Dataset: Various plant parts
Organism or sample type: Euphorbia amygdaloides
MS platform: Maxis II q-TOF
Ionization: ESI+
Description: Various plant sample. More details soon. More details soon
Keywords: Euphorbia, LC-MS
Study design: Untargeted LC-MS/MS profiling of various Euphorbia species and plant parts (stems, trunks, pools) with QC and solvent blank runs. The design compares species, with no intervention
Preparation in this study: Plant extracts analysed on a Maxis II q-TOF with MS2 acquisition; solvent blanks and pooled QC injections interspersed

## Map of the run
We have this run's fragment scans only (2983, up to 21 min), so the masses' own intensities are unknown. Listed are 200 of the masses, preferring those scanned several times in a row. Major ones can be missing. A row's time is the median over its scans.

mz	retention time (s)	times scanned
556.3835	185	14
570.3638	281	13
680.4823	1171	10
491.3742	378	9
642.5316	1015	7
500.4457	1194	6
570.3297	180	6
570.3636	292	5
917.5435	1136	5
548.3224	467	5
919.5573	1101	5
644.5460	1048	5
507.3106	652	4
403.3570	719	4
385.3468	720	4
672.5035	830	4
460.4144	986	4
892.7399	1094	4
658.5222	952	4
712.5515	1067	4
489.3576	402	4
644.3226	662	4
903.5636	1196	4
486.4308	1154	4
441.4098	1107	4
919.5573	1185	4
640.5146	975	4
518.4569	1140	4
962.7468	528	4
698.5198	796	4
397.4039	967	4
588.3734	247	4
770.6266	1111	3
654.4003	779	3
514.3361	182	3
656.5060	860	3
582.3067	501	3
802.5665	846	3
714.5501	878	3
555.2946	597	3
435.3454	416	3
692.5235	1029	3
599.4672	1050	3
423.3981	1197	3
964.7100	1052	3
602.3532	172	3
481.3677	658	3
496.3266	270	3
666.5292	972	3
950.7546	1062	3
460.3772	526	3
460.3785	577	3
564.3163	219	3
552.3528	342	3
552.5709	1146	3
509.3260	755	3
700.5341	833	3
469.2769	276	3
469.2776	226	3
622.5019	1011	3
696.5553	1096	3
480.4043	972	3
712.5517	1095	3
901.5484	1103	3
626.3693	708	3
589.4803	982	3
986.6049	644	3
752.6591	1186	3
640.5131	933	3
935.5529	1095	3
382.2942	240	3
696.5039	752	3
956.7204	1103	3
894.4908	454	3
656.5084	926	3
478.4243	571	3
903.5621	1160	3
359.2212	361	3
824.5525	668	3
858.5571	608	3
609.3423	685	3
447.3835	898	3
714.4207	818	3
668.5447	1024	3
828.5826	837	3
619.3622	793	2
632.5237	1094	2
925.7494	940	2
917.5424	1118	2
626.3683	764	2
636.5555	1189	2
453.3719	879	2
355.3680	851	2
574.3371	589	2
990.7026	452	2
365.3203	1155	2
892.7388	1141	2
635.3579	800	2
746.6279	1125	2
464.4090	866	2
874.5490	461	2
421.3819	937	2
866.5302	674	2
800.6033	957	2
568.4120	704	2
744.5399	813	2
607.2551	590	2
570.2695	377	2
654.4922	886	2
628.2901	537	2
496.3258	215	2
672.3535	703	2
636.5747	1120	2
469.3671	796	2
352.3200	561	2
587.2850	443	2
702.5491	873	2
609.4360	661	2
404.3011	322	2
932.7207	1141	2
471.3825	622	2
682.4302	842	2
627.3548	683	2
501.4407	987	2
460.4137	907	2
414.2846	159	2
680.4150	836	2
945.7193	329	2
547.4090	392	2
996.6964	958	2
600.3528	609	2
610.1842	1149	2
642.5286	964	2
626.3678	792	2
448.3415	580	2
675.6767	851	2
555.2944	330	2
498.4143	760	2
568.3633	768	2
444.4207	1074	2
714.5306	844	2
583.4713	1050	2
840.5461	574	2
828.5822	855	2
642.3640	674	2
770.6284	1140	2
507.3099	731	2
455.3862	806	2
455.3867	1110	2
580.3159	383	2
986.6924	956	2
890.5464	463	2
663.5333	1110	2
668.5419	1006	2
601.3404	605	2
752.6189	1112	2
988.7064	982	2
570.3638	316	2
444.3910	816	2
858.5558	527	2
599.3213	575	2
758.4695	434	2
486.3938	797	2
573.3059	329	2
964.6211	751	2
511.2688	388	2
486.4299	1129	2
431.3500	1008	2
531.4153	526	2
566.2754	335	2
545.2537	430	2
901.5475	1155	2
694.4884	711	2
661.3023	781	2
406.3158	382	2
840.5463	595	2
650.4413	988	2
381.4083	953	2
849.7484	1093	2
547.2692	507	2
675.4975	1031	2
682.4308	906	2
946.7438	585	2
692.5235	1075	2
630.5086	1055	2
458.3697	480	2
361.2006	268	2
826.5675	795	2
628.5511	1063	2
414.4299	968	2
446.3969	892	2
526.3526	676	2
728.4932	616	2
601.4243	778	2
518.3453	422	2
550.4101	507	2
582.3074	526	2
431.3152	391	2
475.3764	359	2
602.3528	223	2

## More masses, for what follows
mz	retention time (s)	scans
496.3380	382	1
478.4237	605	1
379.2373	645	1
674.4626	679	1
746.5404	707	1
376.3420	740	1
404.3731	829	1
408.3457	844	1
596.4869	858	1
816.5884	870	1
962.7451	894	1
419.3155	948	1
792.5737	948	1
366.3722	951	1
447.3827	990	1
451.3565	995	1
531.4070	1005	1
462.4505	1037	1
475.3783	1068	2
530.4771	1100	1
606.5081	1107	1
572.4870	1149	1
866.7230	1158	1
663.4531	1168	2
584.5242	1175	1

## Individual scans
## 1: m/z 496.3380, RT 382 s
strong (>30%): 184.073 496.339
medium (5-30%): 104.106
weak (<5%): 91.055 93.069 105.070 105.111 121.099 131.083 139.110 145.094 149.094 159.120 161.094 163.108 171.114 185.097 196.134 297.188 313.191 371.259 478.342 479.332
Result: lysophosphatidylcholine; LPC 16:0; C24H50NO7P; [M+H]+.
Annotated peaks: 496.339 C24H51NO7P+ (precursor) | 184.073 C5H15NO4P+ | 139.110 C9H15O+ | 105.070 C8H9+ | 104.106 C5H14NO+

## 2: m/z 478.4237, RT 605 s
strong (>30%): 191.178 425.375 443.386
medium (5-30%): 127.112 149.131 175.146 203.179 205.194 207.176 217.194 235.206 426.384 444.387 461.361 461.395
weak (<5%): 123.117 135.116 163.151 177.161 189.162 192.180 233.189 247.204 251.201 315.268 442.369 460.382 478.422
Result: Tentatively Cabraleadiol, CC(C)(O)C1CCC(C)(C2CCC3(C)C2CCC2C4(C)CCC(O)C(C)(C)C4CCC23C)O1 or a related isomer (C30H52O3, [M+NH4]+). Estimated probability 0.51.
Ranked candidates for C30H52O3 [M+NH4]+: Cabraleadiol, CC(C)(O)C1CCC(C)(C2CCC3(C)C2CCC2C4(C)CCC(O)C(C)(C)C4CCC23C)O1 (14%) | C=C(CCC(O)C(C)(C)O)C1CCC2(C)C1CCC1C3(C)CCC(O)C(C)(C)C3CCC12C (4%) | Protopanaxadiol, CC(C)=CCCC(C)(O)C1CCC2(C)C1C(O)CC1C3(C)CCC(O)C(C)(C)C3CCC12C (3%) | none of these (79%)
Annotated peaks: 478.422 C30H56NO3+ (precursor) | 461.395 C30H53O3+ loss of NH3 | 443.386 C30H51O2+ loss of H2O + NH3 | 426.384 C30H50O+• | 425.375 C30H49O+ loss of 2 H2O + NH3 | 247.204 C17H27O+ | 233.189 C16H25O+ | 217.194 C16H25+ | 205.194 C15H25+ | 191.178 C14H23+ | 189.162 C14H21+ | 149.131 C11H17+ | 127.112 C8H15O+

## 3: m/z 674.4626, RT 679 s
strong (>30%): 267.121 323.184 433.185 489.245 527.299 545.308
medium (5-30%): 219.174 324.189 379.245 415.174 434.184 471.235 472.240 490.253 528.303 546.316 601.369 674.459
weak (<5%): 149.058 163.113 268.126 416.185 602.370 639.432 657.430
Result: Tentatively CC(C)(C)c1cc(CCC(=O)OCC(CO)(CO)COC(=O)CCc2cc(C(C)(C)C)c(O)c(C(C)(C)C)c2)cc(C(C)(C)C)c1O or a related isomer (C39H60O8, [M+NH4]+). Estimated probability 0.52. Likely class: Benzene and substituted derivatives.
Ranked candidates for C39H60O8 [M+NH4]+: CC(C)(C)c1cc(CCC(=O)OCC(CO)(CO)COC(=O)CCc2cc(C(C)(C)C)c(O)c(C(C)(C)C)c2)cc(C(C)(C)C)c1O (43%) | none of these (57%)
Annotated peaks: 674.459 C39H64NO8+ (precursor) | 601.369 C35H53O8+ loss of C4H11N | 546.316 C31H46O8+• | 545.308 C31H45O8+ | 490.253 C27H38O8+• | 489.245 C27H37O8+ | 433.185 C23H29O8+ | 379.245 C22H35O5+ | 323.184 C18H27O5+ | 267.121 C14H19O5+ | 219.174 C15H23O+

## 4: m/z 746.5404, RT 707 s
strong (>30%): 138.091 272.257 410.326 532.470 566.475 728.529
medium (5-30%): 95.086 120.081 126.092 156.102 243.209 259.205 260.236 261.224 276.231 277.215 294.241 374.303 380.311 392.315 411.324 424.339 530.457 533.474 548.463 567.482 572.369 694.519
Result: Tentatively the lipid HexCer 34:2;O5 (C40H75NO11, [M+H]+). Estimated probability 0.55.
Annotated peaks: 728.529 C40H74NO10+ loss of H2O | 566.475 C34H64NO5+ | 548.463 C34H62NO4+ | 532.470 C34H62NO3+ | 424.339 C25H46NO4+ | 410.326 C24H44NO4+ | 392.315 C24H42NO3+ | 374.303 C24H40NO2+ | 294.241 C18H32NO2+ | 277.215 C18H29O2+ | 276.231 C18H30NO+ | 272.257 C16H34NO2+ | 260.236 C18H30N+ | 259.205 C18H27O+ | 243.209 C18H27+ | 156.102 C8H14NO2+ | 138.091 C8H12NO+ | 126.092 C7H12NO+ | 120.081 C8H10N+ | 95.086 C7H11+

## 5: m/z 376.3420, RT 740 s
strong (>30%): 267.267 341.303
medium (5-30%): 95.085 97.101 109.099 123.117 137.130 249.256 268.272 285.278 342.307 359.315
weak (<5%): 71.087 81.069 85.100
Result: Probably MG 18:0, C21H42O4, as [M+NH4]+. Estimated probability 0.74.
Annotated peaks: 359.315 C21H43O4+ loss of NH3 | 341.303 C21H41O3+ loss of H2O + NH3 | 285.278 C18H37O2+ loss of C3H9NO2 | 267.267 C18H35O+ | 249.256 C18H33+ | 123.117 C9H15+ | 97.101 C7H13+ | 95.085 C7H11+ | 85.100 C6H13+

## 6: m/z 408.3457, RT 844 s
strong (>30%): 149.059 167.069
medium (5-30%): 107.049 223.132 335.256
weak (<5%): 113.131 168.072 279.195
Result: [M+NH4]+ of C25H42O3; probably Octyl-3,5-di-tert-butyl-4-hydroxyhydrocinnamate, CCCCCCCCOC(=O)CCc1cc(C(C)(C)C)c(O)c(C(C)(C)C)c1 or a near isomer. Estimated probability 0.80.
Ranked candidates for C25H42O3 [M+NH4]+: Octyl-3,5-di-tert-butyl-4-hydroxyhydrocinnamate, CCCCCCCCOC(=O)CCc1cc(C(C)(C)C)c(O)c(C(C)(C)C)c1 (21%) | 2-ethylhexyl 3-(3,5-ditert-butyl-4-hydroxyphenyl)propanoate, CCCCC(CC)COC(=O)CCc1cc(C(C)(C)C)c(O)c(C(C)(C)C)c1 (9%) | CC(C)CCCCCOC(=O)CCc1cc(C(C)(C)C)c(O)c(C(C)(C)C)c1 (3%) | none of these (67%)
Annotated peaks: 335.256 C21H35O3+ loss of C4H11N | 223.132 C13H19O3+ | 167.069 C9H11O3+ | 149.059 C9H9O2+ | 113.131 C8H17+ | 107.049 C7H7O+

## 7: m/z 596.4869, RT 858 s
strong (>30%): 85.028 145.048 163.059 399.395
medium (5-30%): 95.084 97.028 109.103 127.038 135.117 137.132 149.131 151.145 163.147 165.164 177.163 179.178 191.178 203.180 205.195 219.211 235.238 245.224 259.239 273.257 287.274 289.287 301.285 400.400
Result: Tentatively CCC(CCC(C)C1CCC2C3CCC4CC(OC5OC(CO)C(O)C(O)C5O)CCC4(C)C3CCC12C)C(C)C or a related isomer (C35H62O6, [M+NH4]+). Estimated probability 0.51. Likely class: Steroids and steroid derivatives.
Ranked candidates for C35H62O6 [M+NH4]+: CCC(CCC(C)C1CCC2C3CCC4CC(OC5OC(CO)C(O)C(O)C5O)CCC4(C)C3CCC12C)C(C)C (11%) | none of these (89%)
Annotated peaks: 399.395 C29H51+ | 289.287 C21H37+ | 273.257 C20H33+ | 205.195 C15H25+ | 191.178 C14H23+ | 179.178 C13H23+ | 177.163 C13H21+ | 163.147 C12H19+ | 163.059 C6H11O5+ | 149.131 C11H17+ | 145.048 C6H9O4+ | 137.132 C10H17+ | 135.117 C10H15+ | 127.038 C6H7O3+ | 97.028 C5H5O2+ | 95.084 C7H11+ | 85.028 C4H5O2+

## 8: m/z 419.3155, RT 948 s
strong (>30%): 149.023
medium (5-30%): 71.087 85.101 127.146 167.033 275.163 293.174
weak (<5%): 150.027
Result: Tentatively Diisononyl phthalate, CC(C)CCCCCCOC(=O)c1ccccc1C(=O)OCCCCCCC(C)C or a related isomer (C26H42O4, [M+H]+). Estimated probability 0.56. Likely class: Benzene and substituted derivatives.
Annotated peaks: 293.174 C17H25O4+ | 275.163 C17H23O3+ | 167.033 C8H7O4+ | 149.023 C8H5O3+ | 85.101 C6H13+

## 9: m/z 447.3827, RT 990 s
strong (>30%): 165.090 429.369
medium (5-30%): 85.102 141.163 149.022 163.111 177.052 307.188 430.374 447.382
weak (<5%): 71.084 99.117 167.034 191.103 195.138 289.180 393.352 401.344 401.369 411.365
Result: Tentatively Tocopherylquinone, CC1=C(C)C(=O)C(CCC(C)(O)CCCC(C)CCCC(C)CCCC(C)C)=C(C)C1=O or a related isomer (C29H50O3, [M+H]+). Estimated probability 0.55. Likely class: Prenol lipids.
Annotated peaks: 447.382 C29H51O3+ (precursor) | 429.369 C29H49O2+ loss of H2O | 165.090 C10H13O2+ | 163.111 C11H15O+ | 141.163 C10H21+ | 99.117 C7H15+

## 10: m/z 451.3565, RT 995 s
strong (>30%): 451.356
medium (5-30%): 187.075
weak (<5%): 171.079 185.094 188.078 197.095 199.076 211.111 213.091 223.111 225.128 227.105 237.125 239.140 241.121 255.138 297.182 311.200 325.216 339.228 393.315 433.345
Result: Tentatively Phylloquinone, CC(=CCC1=C(C)C(=O)c2ccccc2C1=O)CCCC(C)CCCC(C)CCCC(C)C or a related isomer (C31H46O2, [M+H]+). Estimated probability 0.60. Likely class: Prenol lipids.
Ranked candidates: Phylloquinone, CC(=CCC1=C(C)C(=O)c2ccccc2C1=O)CCCC(C)CCCC(C)CCCC(C)C as [M+H]+ (24%) | Cc1c2c(c3ccccc3c1O)OC(C)(CCCC(C)CCCC(C)CCCC(C)C)C=C2 as [M+H]+ (12%) | 2-Hydroxy-vitamin K, CC(=CCC1C(=O)c2ccccc2C(=O)C1(C)O)CCCC(C)CCCC(C)CCCC(C)C as [M+H-H2O]+ (4%) | 3-hydroxy-2-methyl-3-phytyl-2,3-dihydro-1,4-naphthoquinone, CC(=CCC1(O)C(=O)c2ccccc2C(=O)C1C)CCCC(C)CCCC(C)CCCC(C)C as [M+H-H2O]+ (3%) | none of these (57%)
Annotated peaks: 451.356 C31H47O2+ (precursor) | 433.345 C31H45O+ loss of H2O | 393.315 C28H41O+ loss of C3H6O | 311.200 C21H27O2+ | 255.138 C17H19O2+ | 241.121 C16H17O2+ | 227.105 C15H15O2+ | 223.111 C16H15O+ | 213.091 C14H13O2+ | 211.111 C15H15O+ | 197.095 C14H13O+ | 187.075 C12H11O2+ | 185.094 C13H13O+ | 171.079 C12H11O+

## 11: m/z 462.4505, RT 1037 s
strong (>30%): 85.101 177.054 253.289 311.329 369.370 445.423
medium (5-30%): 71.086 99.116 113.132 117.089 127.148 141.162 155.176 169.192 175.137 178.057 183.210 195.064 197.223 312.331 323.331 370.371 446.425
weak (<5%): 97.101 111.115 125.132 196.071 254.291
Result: Tentatively 1-[1-(1-octadecoxypropan-2-yloxy)propan-2-yloxy]propan-2-ol, CCCCCCCCCCCCCCCCCCOCC(C)OCC(C)OCC(C)O or a related isomer (C27H56O4, [M+NH4]+). Estimated probability 0.50.
Ranked candidates for C27H56O4 [M+NH4]+: 1-[1-(1-octadecoxypropan-2-yloxy)propan-2-yloxy]propan-2-ol, CCCCCCCCCCCCCCCCCCOCC(C)OCC(C)OCC(C)O (16%) | none of these (84%)
Annotated peaks: 445.423 C27H57O4+ loss of NH3 | 369.370 C24H49O2+ | 183.210 C13H27+ | 127.148 C9H19+ | 125.132 C9H17+ | 117.089 C6H13O2+ | 113.132 C8H17+ | 111.115 C8H15+ | 99.116 C7H15+ | 97.101 C7H13+ | 85.101 C6H13+

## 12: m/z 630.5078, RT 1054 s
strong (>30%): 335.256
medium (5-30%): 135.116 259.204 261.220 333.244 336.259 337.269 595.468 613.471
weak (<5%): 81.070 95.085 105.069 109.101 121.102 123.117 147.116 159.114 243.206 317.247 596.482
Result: Fragments are those of a diacylglycerol. Mass fits DG 18:3_18:3, C39H64O5, as [M+NH4]+.
Annotated peaks: 595.468 C39H63O4+ loss of H2O + NH3 | 335.256 C21H35O3+ | 261.220 C18H29O+ | 259.204 C18H27O+ | 147.116 C11H15+ | 135.116 C10H15+ | 109.101 C8H13+ | 95.085 C7H11+ | 81.070 C6H9+

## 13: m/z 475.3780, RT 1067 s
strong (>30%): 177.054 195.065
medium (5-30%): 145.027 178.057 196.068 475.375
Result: Tentatively icosyl (E)-3-(4-hydroxy-3-methoxyphenyl)prop-2-enoate, CCCCCCCCCCCCCCCCCCCCOC(=O)C=Cc1ccc(O)c(OC)c1 or a related isomer (C30H50O4, [M+H]+). Estimated probability 0.66.
Annotated peaks: 475.375 C30H51O4+ (precursor) | 195.065 C10H11O4+ | 177.054 C10H9O3+ | 145.027 C9H5O2+

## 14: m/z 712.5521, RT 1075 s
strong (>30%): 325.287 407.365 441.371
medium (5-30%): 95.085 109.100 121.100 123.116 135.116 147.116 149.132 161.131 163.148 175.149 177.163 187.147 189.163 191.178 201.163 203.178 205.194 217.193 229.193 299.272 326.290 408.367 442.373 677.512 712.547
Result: Tentatively C=C(C)C1CCC2(CCC(=O)OC3CCCC3)CCC3(C)C(CCC4C5(C)CCC(OC(=O)CC(C)(C)CC(=O)O)C(C)(C)C5CCC43C)C12 or a related isomer (C44H70O6, [M+NH4]+). Estimated probability 0.51.
Annotated peaks: 712.547 C44H74NO6+ (precursor) | 677.512 C44H69O5+ loss of H2O + NH3 | 441.371 C30H49O2+ | 407.365 C30H47+ | 325.287 C24H37+ | 299.272 C22H35+ | 229.193 C17H25+ | 217.193 C16H25+ | 205.194 C15H25+ | 203.178 C15H23+ | 201.163 C15H21+ | 191.178 C14H23+ | 189.163 C14H21+ | 187.147 C14H19+ | 177.163 C13H21+ | 163.148 C12H19+ | 149.132 C11H17+ | 147.116 C11H15+ | 135.116 C10H15+ | 123.116 C9H15+ | 109.100 C8H13+ | 95.085 C7H11+

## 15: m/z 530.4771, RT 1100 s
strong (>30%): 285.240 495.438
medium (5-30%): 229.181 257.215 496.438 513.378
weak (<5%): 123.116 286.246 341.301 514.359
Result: DG 14:0_14:0, C31H60O5, [M+NH4]+; diacylglycerol by its class-specific fragments.
Annotated peaks: 495.438 C31H59O4+ loss of H2O + NH3 | 285.240 C17H33O3+ | 123.116 C9H15+

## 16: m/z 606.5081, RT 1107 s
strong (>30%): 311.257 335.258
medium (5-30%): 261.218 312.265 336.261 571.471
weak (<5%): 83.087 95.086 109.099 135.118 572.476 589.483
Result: diacylglycerol; DG 16:1_18:3; C37H64O5; [M+NH4]+.
Annotated peaks: 571.471 C37H63O4+ loss of H2O + NH3 | 335.258 C21H35O3+ | 311.257 C19H35O3+

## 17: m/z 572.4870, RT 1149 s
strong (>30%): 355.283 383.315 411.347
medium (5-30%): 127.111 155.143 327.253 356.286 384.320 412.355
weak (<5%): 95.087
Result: [M+NH4]+ of TG 30:0, C33H62O6 (rule-based lipid annotation).
Annotated peaks: 383.315 C23H43O4+ | 355.283 C21H39O4+ | 155.143 C10H19O+ | 127.111 C8H15O+

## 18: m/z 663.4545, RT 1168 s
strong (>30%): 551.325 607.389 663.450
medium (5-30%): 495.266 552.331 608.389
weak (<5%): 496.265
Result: Likely Tris(2,4-di-tert-butylphenyl)phosphate, CC(C)(C)c1ccc(OP(=O)(Oc2ccc(C(C)(C)C)cc2C(C)(C)C)Oc2ccc(C(C)(C)C)cc2C(C)(C)C)c(C(C)(C)C)c1 (C42H63O4P, [M+H]+). Estimated probability 0.88. Likely class: Organic phosphoric acids and derivatives.
Ranked candidates for C42H63O4P [M+H]+: Tris(2,4-di-tert-butylphenyl)phosphate, CC(C)(C)c1ccc(OP(=O)(Oc2ccc(C(C)(C)C)cc2C(C)(C)C)Oc2ccc(C(C)(C)C)cc2C(C)(C)C)c(C(C)(C)C)c1 (88%) | none of these (12%)
Annotated peaks: 663.450 C42H64O4P+ (precursor) | 607.389 C38H56O4P+ loss of C4H8 | 551.325 C34H48O4P+

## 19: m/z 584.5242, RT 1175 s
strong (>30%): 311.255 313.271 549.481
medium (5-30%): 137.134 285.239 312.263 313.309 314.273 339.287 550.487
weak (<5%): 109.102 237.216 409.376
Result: Lipid: DG 16:0_16:1 (C35H66O5, [M+NH4]+).
Annotated peaks: 339.287 C21H39O3+ | 313.309 C20H41O2+ | 313.271 C19H37O3+ | 311.255 C19H35O3+

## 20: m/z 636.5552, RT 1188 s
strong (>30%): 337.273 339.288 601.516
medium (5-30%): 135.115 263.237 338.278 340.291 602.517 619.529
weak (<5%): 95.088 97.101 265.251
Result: [M+NH4]+ of DG 18:1_18:2, C39H70O5 (rule-based lipid annotation).
Annotated peaks: 601.516 C39H69O4+ loss of H2O + NH3 | 339.288 C21H39O3+ | 337.273 C21H37O3+ | 135.115 C10H15+

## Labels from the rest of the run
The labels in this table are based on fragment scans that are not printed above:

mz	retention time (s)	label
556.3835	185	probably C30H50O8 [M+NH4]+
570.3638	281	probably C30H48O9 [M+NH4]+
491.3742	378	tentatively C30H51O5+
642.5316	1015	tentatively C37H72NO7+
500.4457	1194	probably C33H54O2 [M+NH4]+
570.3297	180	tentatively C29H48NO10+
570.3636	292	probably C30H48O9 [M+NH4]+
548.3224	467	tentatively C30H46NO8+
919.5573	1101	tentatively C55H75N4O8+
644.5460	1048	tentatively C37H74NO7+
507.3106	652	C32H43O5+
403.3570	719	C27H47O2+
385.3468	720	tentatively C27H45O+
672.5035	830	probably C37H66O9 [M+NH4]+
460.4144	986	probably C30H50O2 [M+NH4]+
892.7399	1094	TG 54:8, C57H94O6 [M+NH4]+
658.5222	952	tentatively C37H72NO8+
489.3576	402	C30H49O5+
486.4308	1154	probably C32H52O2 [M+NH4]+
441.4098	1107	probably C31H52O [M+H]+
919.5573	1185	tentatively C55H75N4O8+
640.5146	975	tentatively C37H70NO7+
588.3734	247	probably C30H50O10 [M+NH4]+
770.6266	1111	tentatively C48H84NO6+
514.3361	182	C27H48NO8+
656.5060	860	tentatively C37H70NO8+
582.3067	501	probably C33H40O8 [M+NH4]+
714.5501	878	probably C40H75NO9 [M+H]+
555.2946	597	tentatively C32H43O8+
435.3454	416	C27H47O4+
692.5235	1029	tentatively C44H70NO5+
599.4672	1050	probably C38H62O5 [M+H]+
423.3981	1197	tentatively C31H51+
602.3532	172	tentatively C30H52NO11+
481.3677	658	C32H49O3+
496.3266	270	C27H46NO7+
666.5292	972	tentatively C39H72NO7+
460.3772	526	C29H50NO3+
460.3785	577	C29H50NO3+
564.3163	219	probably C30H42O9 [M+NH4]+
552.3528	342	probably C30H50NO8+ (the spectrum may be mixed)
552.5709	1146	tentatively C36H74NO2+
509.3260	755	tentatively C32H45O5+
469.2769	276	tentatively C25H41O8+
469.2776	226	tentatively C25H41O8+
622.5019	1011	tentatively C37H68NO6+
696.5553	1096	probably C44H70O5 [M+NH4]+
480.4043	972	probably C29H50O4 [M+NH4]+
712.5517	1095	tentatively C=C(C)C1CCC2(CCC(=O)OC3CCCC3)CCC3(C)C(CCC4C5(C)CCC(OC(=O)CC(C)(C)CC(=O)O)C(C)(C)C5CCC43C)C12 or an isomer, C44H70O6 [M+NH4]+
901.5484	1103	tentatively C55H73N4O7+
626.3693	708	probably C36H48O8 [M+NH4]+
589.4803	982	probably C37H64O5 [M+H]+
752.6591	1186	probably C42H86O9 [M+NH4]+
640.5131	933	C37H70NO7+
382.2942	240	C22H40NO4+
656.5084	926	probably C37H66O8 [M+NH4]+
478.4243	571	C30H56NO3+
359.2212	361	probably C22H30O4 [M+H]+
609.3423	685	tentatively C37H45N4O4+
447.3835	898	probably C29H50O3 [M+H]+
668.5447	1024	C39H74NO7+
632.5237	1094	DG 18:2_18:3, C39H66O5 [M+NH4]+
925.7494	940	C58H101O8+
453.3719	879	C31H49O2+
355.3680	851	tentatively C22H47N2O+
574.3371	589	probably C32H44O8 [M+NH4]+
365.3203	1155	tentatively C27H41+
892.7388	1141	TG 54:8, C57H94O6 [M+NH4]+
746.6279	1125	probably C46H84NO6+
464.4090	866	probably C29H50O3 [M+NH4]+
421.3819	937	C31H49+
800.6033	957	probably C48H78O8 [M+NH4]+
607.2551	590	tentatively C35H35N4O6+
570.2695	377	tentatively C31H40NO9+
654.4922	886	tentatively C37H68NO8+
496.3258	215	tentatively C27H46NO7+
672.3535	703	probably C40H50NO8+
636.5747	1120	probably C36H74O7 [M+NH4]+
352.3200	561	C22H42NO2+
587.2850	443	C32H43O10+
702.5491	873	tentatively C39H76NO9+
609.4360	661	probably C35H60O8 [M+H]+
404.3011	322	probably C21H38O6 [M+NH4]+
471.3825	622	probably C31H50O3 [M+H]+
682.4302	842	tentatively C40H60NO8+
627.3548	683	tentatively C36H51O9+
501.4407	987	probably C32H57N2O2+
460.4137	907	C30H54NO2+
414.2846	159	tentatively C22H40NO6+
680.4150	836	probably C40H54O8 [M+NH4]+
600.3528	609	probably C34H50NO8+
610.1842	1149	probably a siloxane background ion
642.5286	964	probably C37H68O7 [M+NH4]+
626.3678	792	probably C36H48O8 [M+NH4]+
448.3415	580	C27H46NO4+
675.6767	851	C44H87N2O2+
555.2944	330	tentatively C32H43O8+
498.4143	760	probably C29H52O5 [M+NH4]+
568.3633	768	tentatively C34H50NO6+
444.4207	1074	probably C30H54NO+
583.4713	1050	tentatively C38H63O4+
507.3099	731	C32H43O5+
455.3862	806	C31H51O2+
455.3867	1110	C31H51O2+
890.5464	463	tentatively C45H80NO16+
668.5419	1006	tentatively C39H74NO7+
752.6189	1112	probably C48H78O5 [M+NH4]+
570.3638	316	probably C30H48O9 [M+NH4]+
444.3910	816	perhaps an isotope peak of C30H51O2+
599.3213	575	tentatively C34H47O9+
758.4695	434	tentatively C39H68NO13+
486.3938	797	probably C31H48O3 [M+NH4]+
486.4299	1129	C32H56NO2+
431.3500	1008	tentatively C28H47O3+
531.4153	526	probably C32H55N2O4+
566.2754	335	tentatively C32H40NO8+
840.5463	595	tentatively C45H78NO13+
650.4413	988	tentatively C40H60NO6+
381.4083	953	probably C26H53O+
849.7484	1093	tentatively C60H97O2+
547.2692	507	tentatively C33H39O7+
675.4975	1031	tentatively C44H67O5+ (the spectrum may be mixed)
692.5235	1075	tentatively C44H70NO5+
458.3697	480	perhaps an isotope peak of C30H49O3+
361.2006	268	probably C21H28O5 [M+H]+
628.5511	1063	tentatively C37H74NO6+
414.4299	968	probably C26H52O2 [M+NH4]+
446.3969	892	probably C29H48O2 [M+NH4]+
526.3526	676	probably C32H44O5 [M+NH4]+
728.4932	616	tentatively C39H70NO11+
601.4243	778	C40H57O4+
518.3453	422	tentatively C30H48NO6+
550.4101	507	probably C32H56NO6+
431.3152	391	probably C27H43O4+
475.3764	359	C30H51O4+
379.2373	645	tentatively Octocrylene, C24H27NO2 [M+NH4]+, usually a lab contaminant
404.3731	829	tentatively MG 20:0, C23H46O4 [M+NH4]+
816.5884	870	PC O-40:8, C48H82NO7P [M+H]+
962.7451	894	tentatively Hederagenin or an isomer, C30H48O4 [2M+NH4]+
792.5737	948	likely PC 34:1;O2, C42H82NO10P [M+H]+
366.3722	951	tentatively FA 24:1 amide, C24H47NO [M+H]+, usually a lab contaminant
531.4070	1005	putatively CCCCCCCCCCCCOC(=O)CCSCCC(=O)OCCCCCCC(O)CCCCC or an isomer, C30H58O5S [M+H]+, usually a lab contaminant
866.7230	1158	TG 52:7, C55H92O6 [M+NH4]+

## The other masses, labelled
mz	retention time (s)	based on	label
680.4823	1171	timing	probably [M+NH4]+ of the molecule that gives 663.4531 (likely Tris(2,4-di-tert-butylphenyl)phosphate), usually a lab contaminant
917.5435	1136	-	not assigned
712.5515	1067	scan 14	tentatively C=C(C)C1CCC2(CCC(=O)OC3CCCC3)CCC3(C)C(CCC4C5(C)CCC(OC(=O)CC(C)(C)CC(=O)O)C(C)(C)C5CCC43C)C12 or an isomer, C44H70O6 [M+NH4]+
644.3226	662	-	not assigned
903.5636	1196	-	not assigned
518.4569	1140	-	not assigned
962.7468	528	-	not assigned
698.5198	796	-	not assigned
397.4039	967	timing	probably [M+H]+ of the molecule that gives 414.4299 (C26H52O2)
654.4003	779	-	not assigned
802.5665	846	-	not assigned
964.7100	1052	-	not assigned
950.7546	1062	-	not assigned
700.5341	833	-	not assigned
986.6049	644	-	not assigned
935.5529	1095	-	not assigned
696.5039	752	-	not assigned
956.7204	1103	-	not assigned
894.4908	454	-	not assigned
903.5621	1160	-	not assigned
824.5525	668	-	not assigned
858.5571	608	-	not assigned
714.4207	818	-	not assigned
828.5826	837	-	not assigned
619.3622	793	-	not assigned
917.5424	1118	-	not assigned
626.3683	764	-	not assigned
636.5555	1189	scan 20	DG 18:1_18:2, C39H70O5 [M+NH4]+
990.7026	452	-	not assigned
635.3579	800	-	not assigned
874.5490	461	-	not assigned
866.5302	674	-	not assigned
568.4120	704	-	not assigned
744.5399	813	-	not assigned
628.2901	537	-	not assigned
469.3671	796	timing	probably [M+H]+ of the molecule that gives 486.3938 (C31H48O3)
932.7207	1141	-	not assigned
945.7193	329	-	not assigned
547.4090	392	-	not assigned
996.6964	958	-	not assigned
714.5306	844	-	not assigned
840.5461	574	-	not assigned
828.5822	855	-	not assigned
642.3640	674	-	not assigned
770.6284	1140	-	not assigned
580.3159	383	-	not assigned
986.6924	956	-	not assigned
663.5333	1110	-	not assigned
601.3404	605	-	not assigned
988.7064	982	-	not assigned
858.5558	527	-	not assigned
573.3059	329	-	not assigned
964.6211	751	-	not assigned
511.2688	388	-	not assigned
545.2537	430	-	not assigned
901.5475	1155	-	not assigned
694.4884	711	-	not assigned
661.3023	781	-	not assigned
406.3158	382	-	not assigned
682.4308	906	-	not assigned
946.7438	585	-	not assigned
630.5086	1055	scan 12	DG 18:3_18:3, C39H64O5 [M+NH4]+
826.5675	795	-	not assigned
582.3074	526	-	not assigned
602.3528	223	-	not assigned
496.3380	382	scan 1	LPC 16:0, C24H50NO7P [M+H]+
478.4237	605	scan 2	tentatively Cabraleadiol or an isomer, C30H52O3 [M+NH4]+
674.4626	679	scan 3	tentatively CC(C)(C)c1cc(CCC(=O)OCC(CO)(CO)COC(=O)CCc2cc(C(C)(C)C)c(O)c(C(C)(C)C)c2)cc(C(C)(C)C)c1O or an isomer, C39H60O8 [M+NH4]+, usually a lab contaminant
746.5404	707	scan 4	tentatively HexCer 34:2;O5, C40H75NO11 [M+H]+
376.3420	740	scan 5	likely MG 18:0, C21H42O4 [M+NH4]+
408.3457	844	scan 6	likely Octyl-3,5-di-tert-butyl-4-hydroxyhydrocinnamate or an isomer, C25H42O3 [M+NH4]+, usually a lab contaminant
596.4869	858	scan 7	tentatively CCC(CCC(C)C1CCC2C3CCC4CC(OC5OC(CO)C(O)C(O)C5O)CCC4(C)C3CCC12C)C(C)C or an isomer, C35H62O6 [M+NH4]+
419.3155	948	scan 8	tentatively Diisononyl phthalate or an isomer, C26H42O4 [M+H]+, usually a lab contaminant
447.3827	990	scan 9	tentatively Tocopherylquinone or an isomer, C29H50O3 [M+H]+
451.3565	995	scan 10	tentatively Phylloquinone or an isomer, C31H46O2 [M+H]+
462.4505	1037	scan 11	tentatively 1-[1-(1-octadecoxypropan-2-yloxy)propan-2-yloxy]propan-2-ol or an isomer, C27H56O4 [M+NH4]+
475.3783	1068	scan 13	tentatively icosyl (E)-3-(4-hydroxy-3-methoxyphenyl)prop-2-enoate or an isomer, C30H50O4 [M+H]+
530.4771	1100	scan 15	DG 14:0_14:0, C31H60O5 [M+NH4]+
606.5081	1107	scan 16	DG 16:1_18:3, C37H64O5 [M+NH4]+
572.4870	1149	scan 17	TG 30:0, C33H62O6 [M+NH4]+
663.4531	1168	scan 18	likely Tris(2,4-di-tert-butylphenyl)phosphate, C42H63O4P [M+H]+, usually a lab contaminant
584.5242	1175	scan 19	DG 16:0_16:1, C35H66O5 [M+NH4]+

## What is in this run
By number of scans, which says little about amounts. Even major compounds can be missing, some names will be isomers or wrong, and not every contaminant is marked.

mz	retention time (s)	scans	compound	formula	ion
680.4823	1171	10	likely Tris(2,4-di-tert-butylphenyl)phosphate, usually a lab contaminant	C42H63O4P	probably [M+NH4]+
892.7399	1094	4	TG 54:8	C57H94O6	[M+NH4]+
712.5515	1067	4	tentatively C=C(C)C1CCC2(CCC(=O)OC3CCCC3)CCC3(C)C(CCC4C5(C)CCC(OC(=O)CC(C)(C)CC(=O)O)C(C)(C)C5CCC43C)C12 or an isomer	C44H70O6	[M+NH4]+
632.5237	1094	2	DG 18:2_18:3	C39H66O5	[M+NH4]+
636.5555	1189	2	DG 18:1_18:2	C39H70O5	[M+NH4]+
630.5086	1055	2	DG 18:3_18:3	C39H64O5	[M+NH4]+
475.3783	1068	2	tentatively icosyl (E)-3-(4-hydroxy-3-methoxyphenyl)prop-2-enoate or an isomer	C30H50O4	[M+H]+
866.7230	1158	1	TG 52:7	C55H92O6	[M+NH4]+
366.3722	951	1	tentatively FA 24:1 amide, usually a lab contaminant	C24H47NO	[M+H]+
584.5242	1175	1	DG 16:0_16:1	C35H66O5	[M+NH4]+
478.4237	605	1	tentatively Cabraleadiol or an isomer	C30H52O3	[M+NH4]+
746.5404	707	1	tentatively HexCer 34:2;O5	C40H75NO11	[M+H]+
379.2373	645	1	tentatively Octocrylene, usually a lab contaminant	C24H27NO2	[M+NH4]+
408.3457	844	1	likely Octyl-3,5-di-tert-butyl-4-hydroxyhydrocinnamate or an isomer, usually a lab contaminant	C25H42O3	[M+NH4]+
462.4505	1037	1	tentatively 1-[1-(1-octadecoxypropan-2-yloxy)propan-2-yloxy]propan-2-ol or an isomer	C27H56O4	[M+NH4]+
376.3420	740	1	likely MG 18:0	C21H42O4	[M+NH4]+
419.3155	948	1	tentatively Diisononyl phthalate or an isomer, usually a lab contaminant	C26H42O4	[M+H]+
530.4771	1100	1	DG 14:0_14:0	C31H60O5	[M+NH4]+
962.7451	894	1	tentatively Hederagenin or an isomer	C30H48O4	[2M+NH4]+
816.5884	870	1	PC O-40:8	C48H82NO7P	[M+H]+
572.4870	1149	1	TG 30:0	C33H62O6	[M+NH4]+
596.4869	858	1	tentatively CCC(CCC(C)C1CCC2C3CCC4CC(OC5OC(CO)C(O)C(O)C5O)CCC4(C)C3CCC12C)C(C)C or an isomer	C35H62O6	[M+NH4]+
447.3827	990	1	tentatively Tocopherylquinone or an isomer	C29H50O3	[M+H]+
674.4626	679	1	tentatively CC(C)(C)c1cc(CCC(=O)OCC(CO)(CO)COC(=O)CCc2cc(C(C)(C)C)c(O)c(C(C)(C)C)c2)cc(C(C)(C)C)c1O or an isomer, usually a lab contaminant	C39H60O8	[M+NH4]+
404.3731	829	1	tentatively MG 20:0	C23H46O4	[M+NH4]+
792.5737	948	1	likely PC 34:1;O2	C42H82NO10P	[M+H]+
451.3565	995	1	tentatively Phylloquinone or an isomer	C31H46O2	[M+H]+
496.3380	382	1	LPC 16:0	C24H50NO7P	[M+H]+
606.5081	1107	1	DG 16:1_18:3	C37H64O5	[M+NH4]+
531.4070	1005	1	putatively CCCCCCCCCCCCOC(=O)CCSCCC(=O)OCCCCCCC(O)CCCCC or an isomer, usually a lab contaminant	C30H58O5S	[M+H]+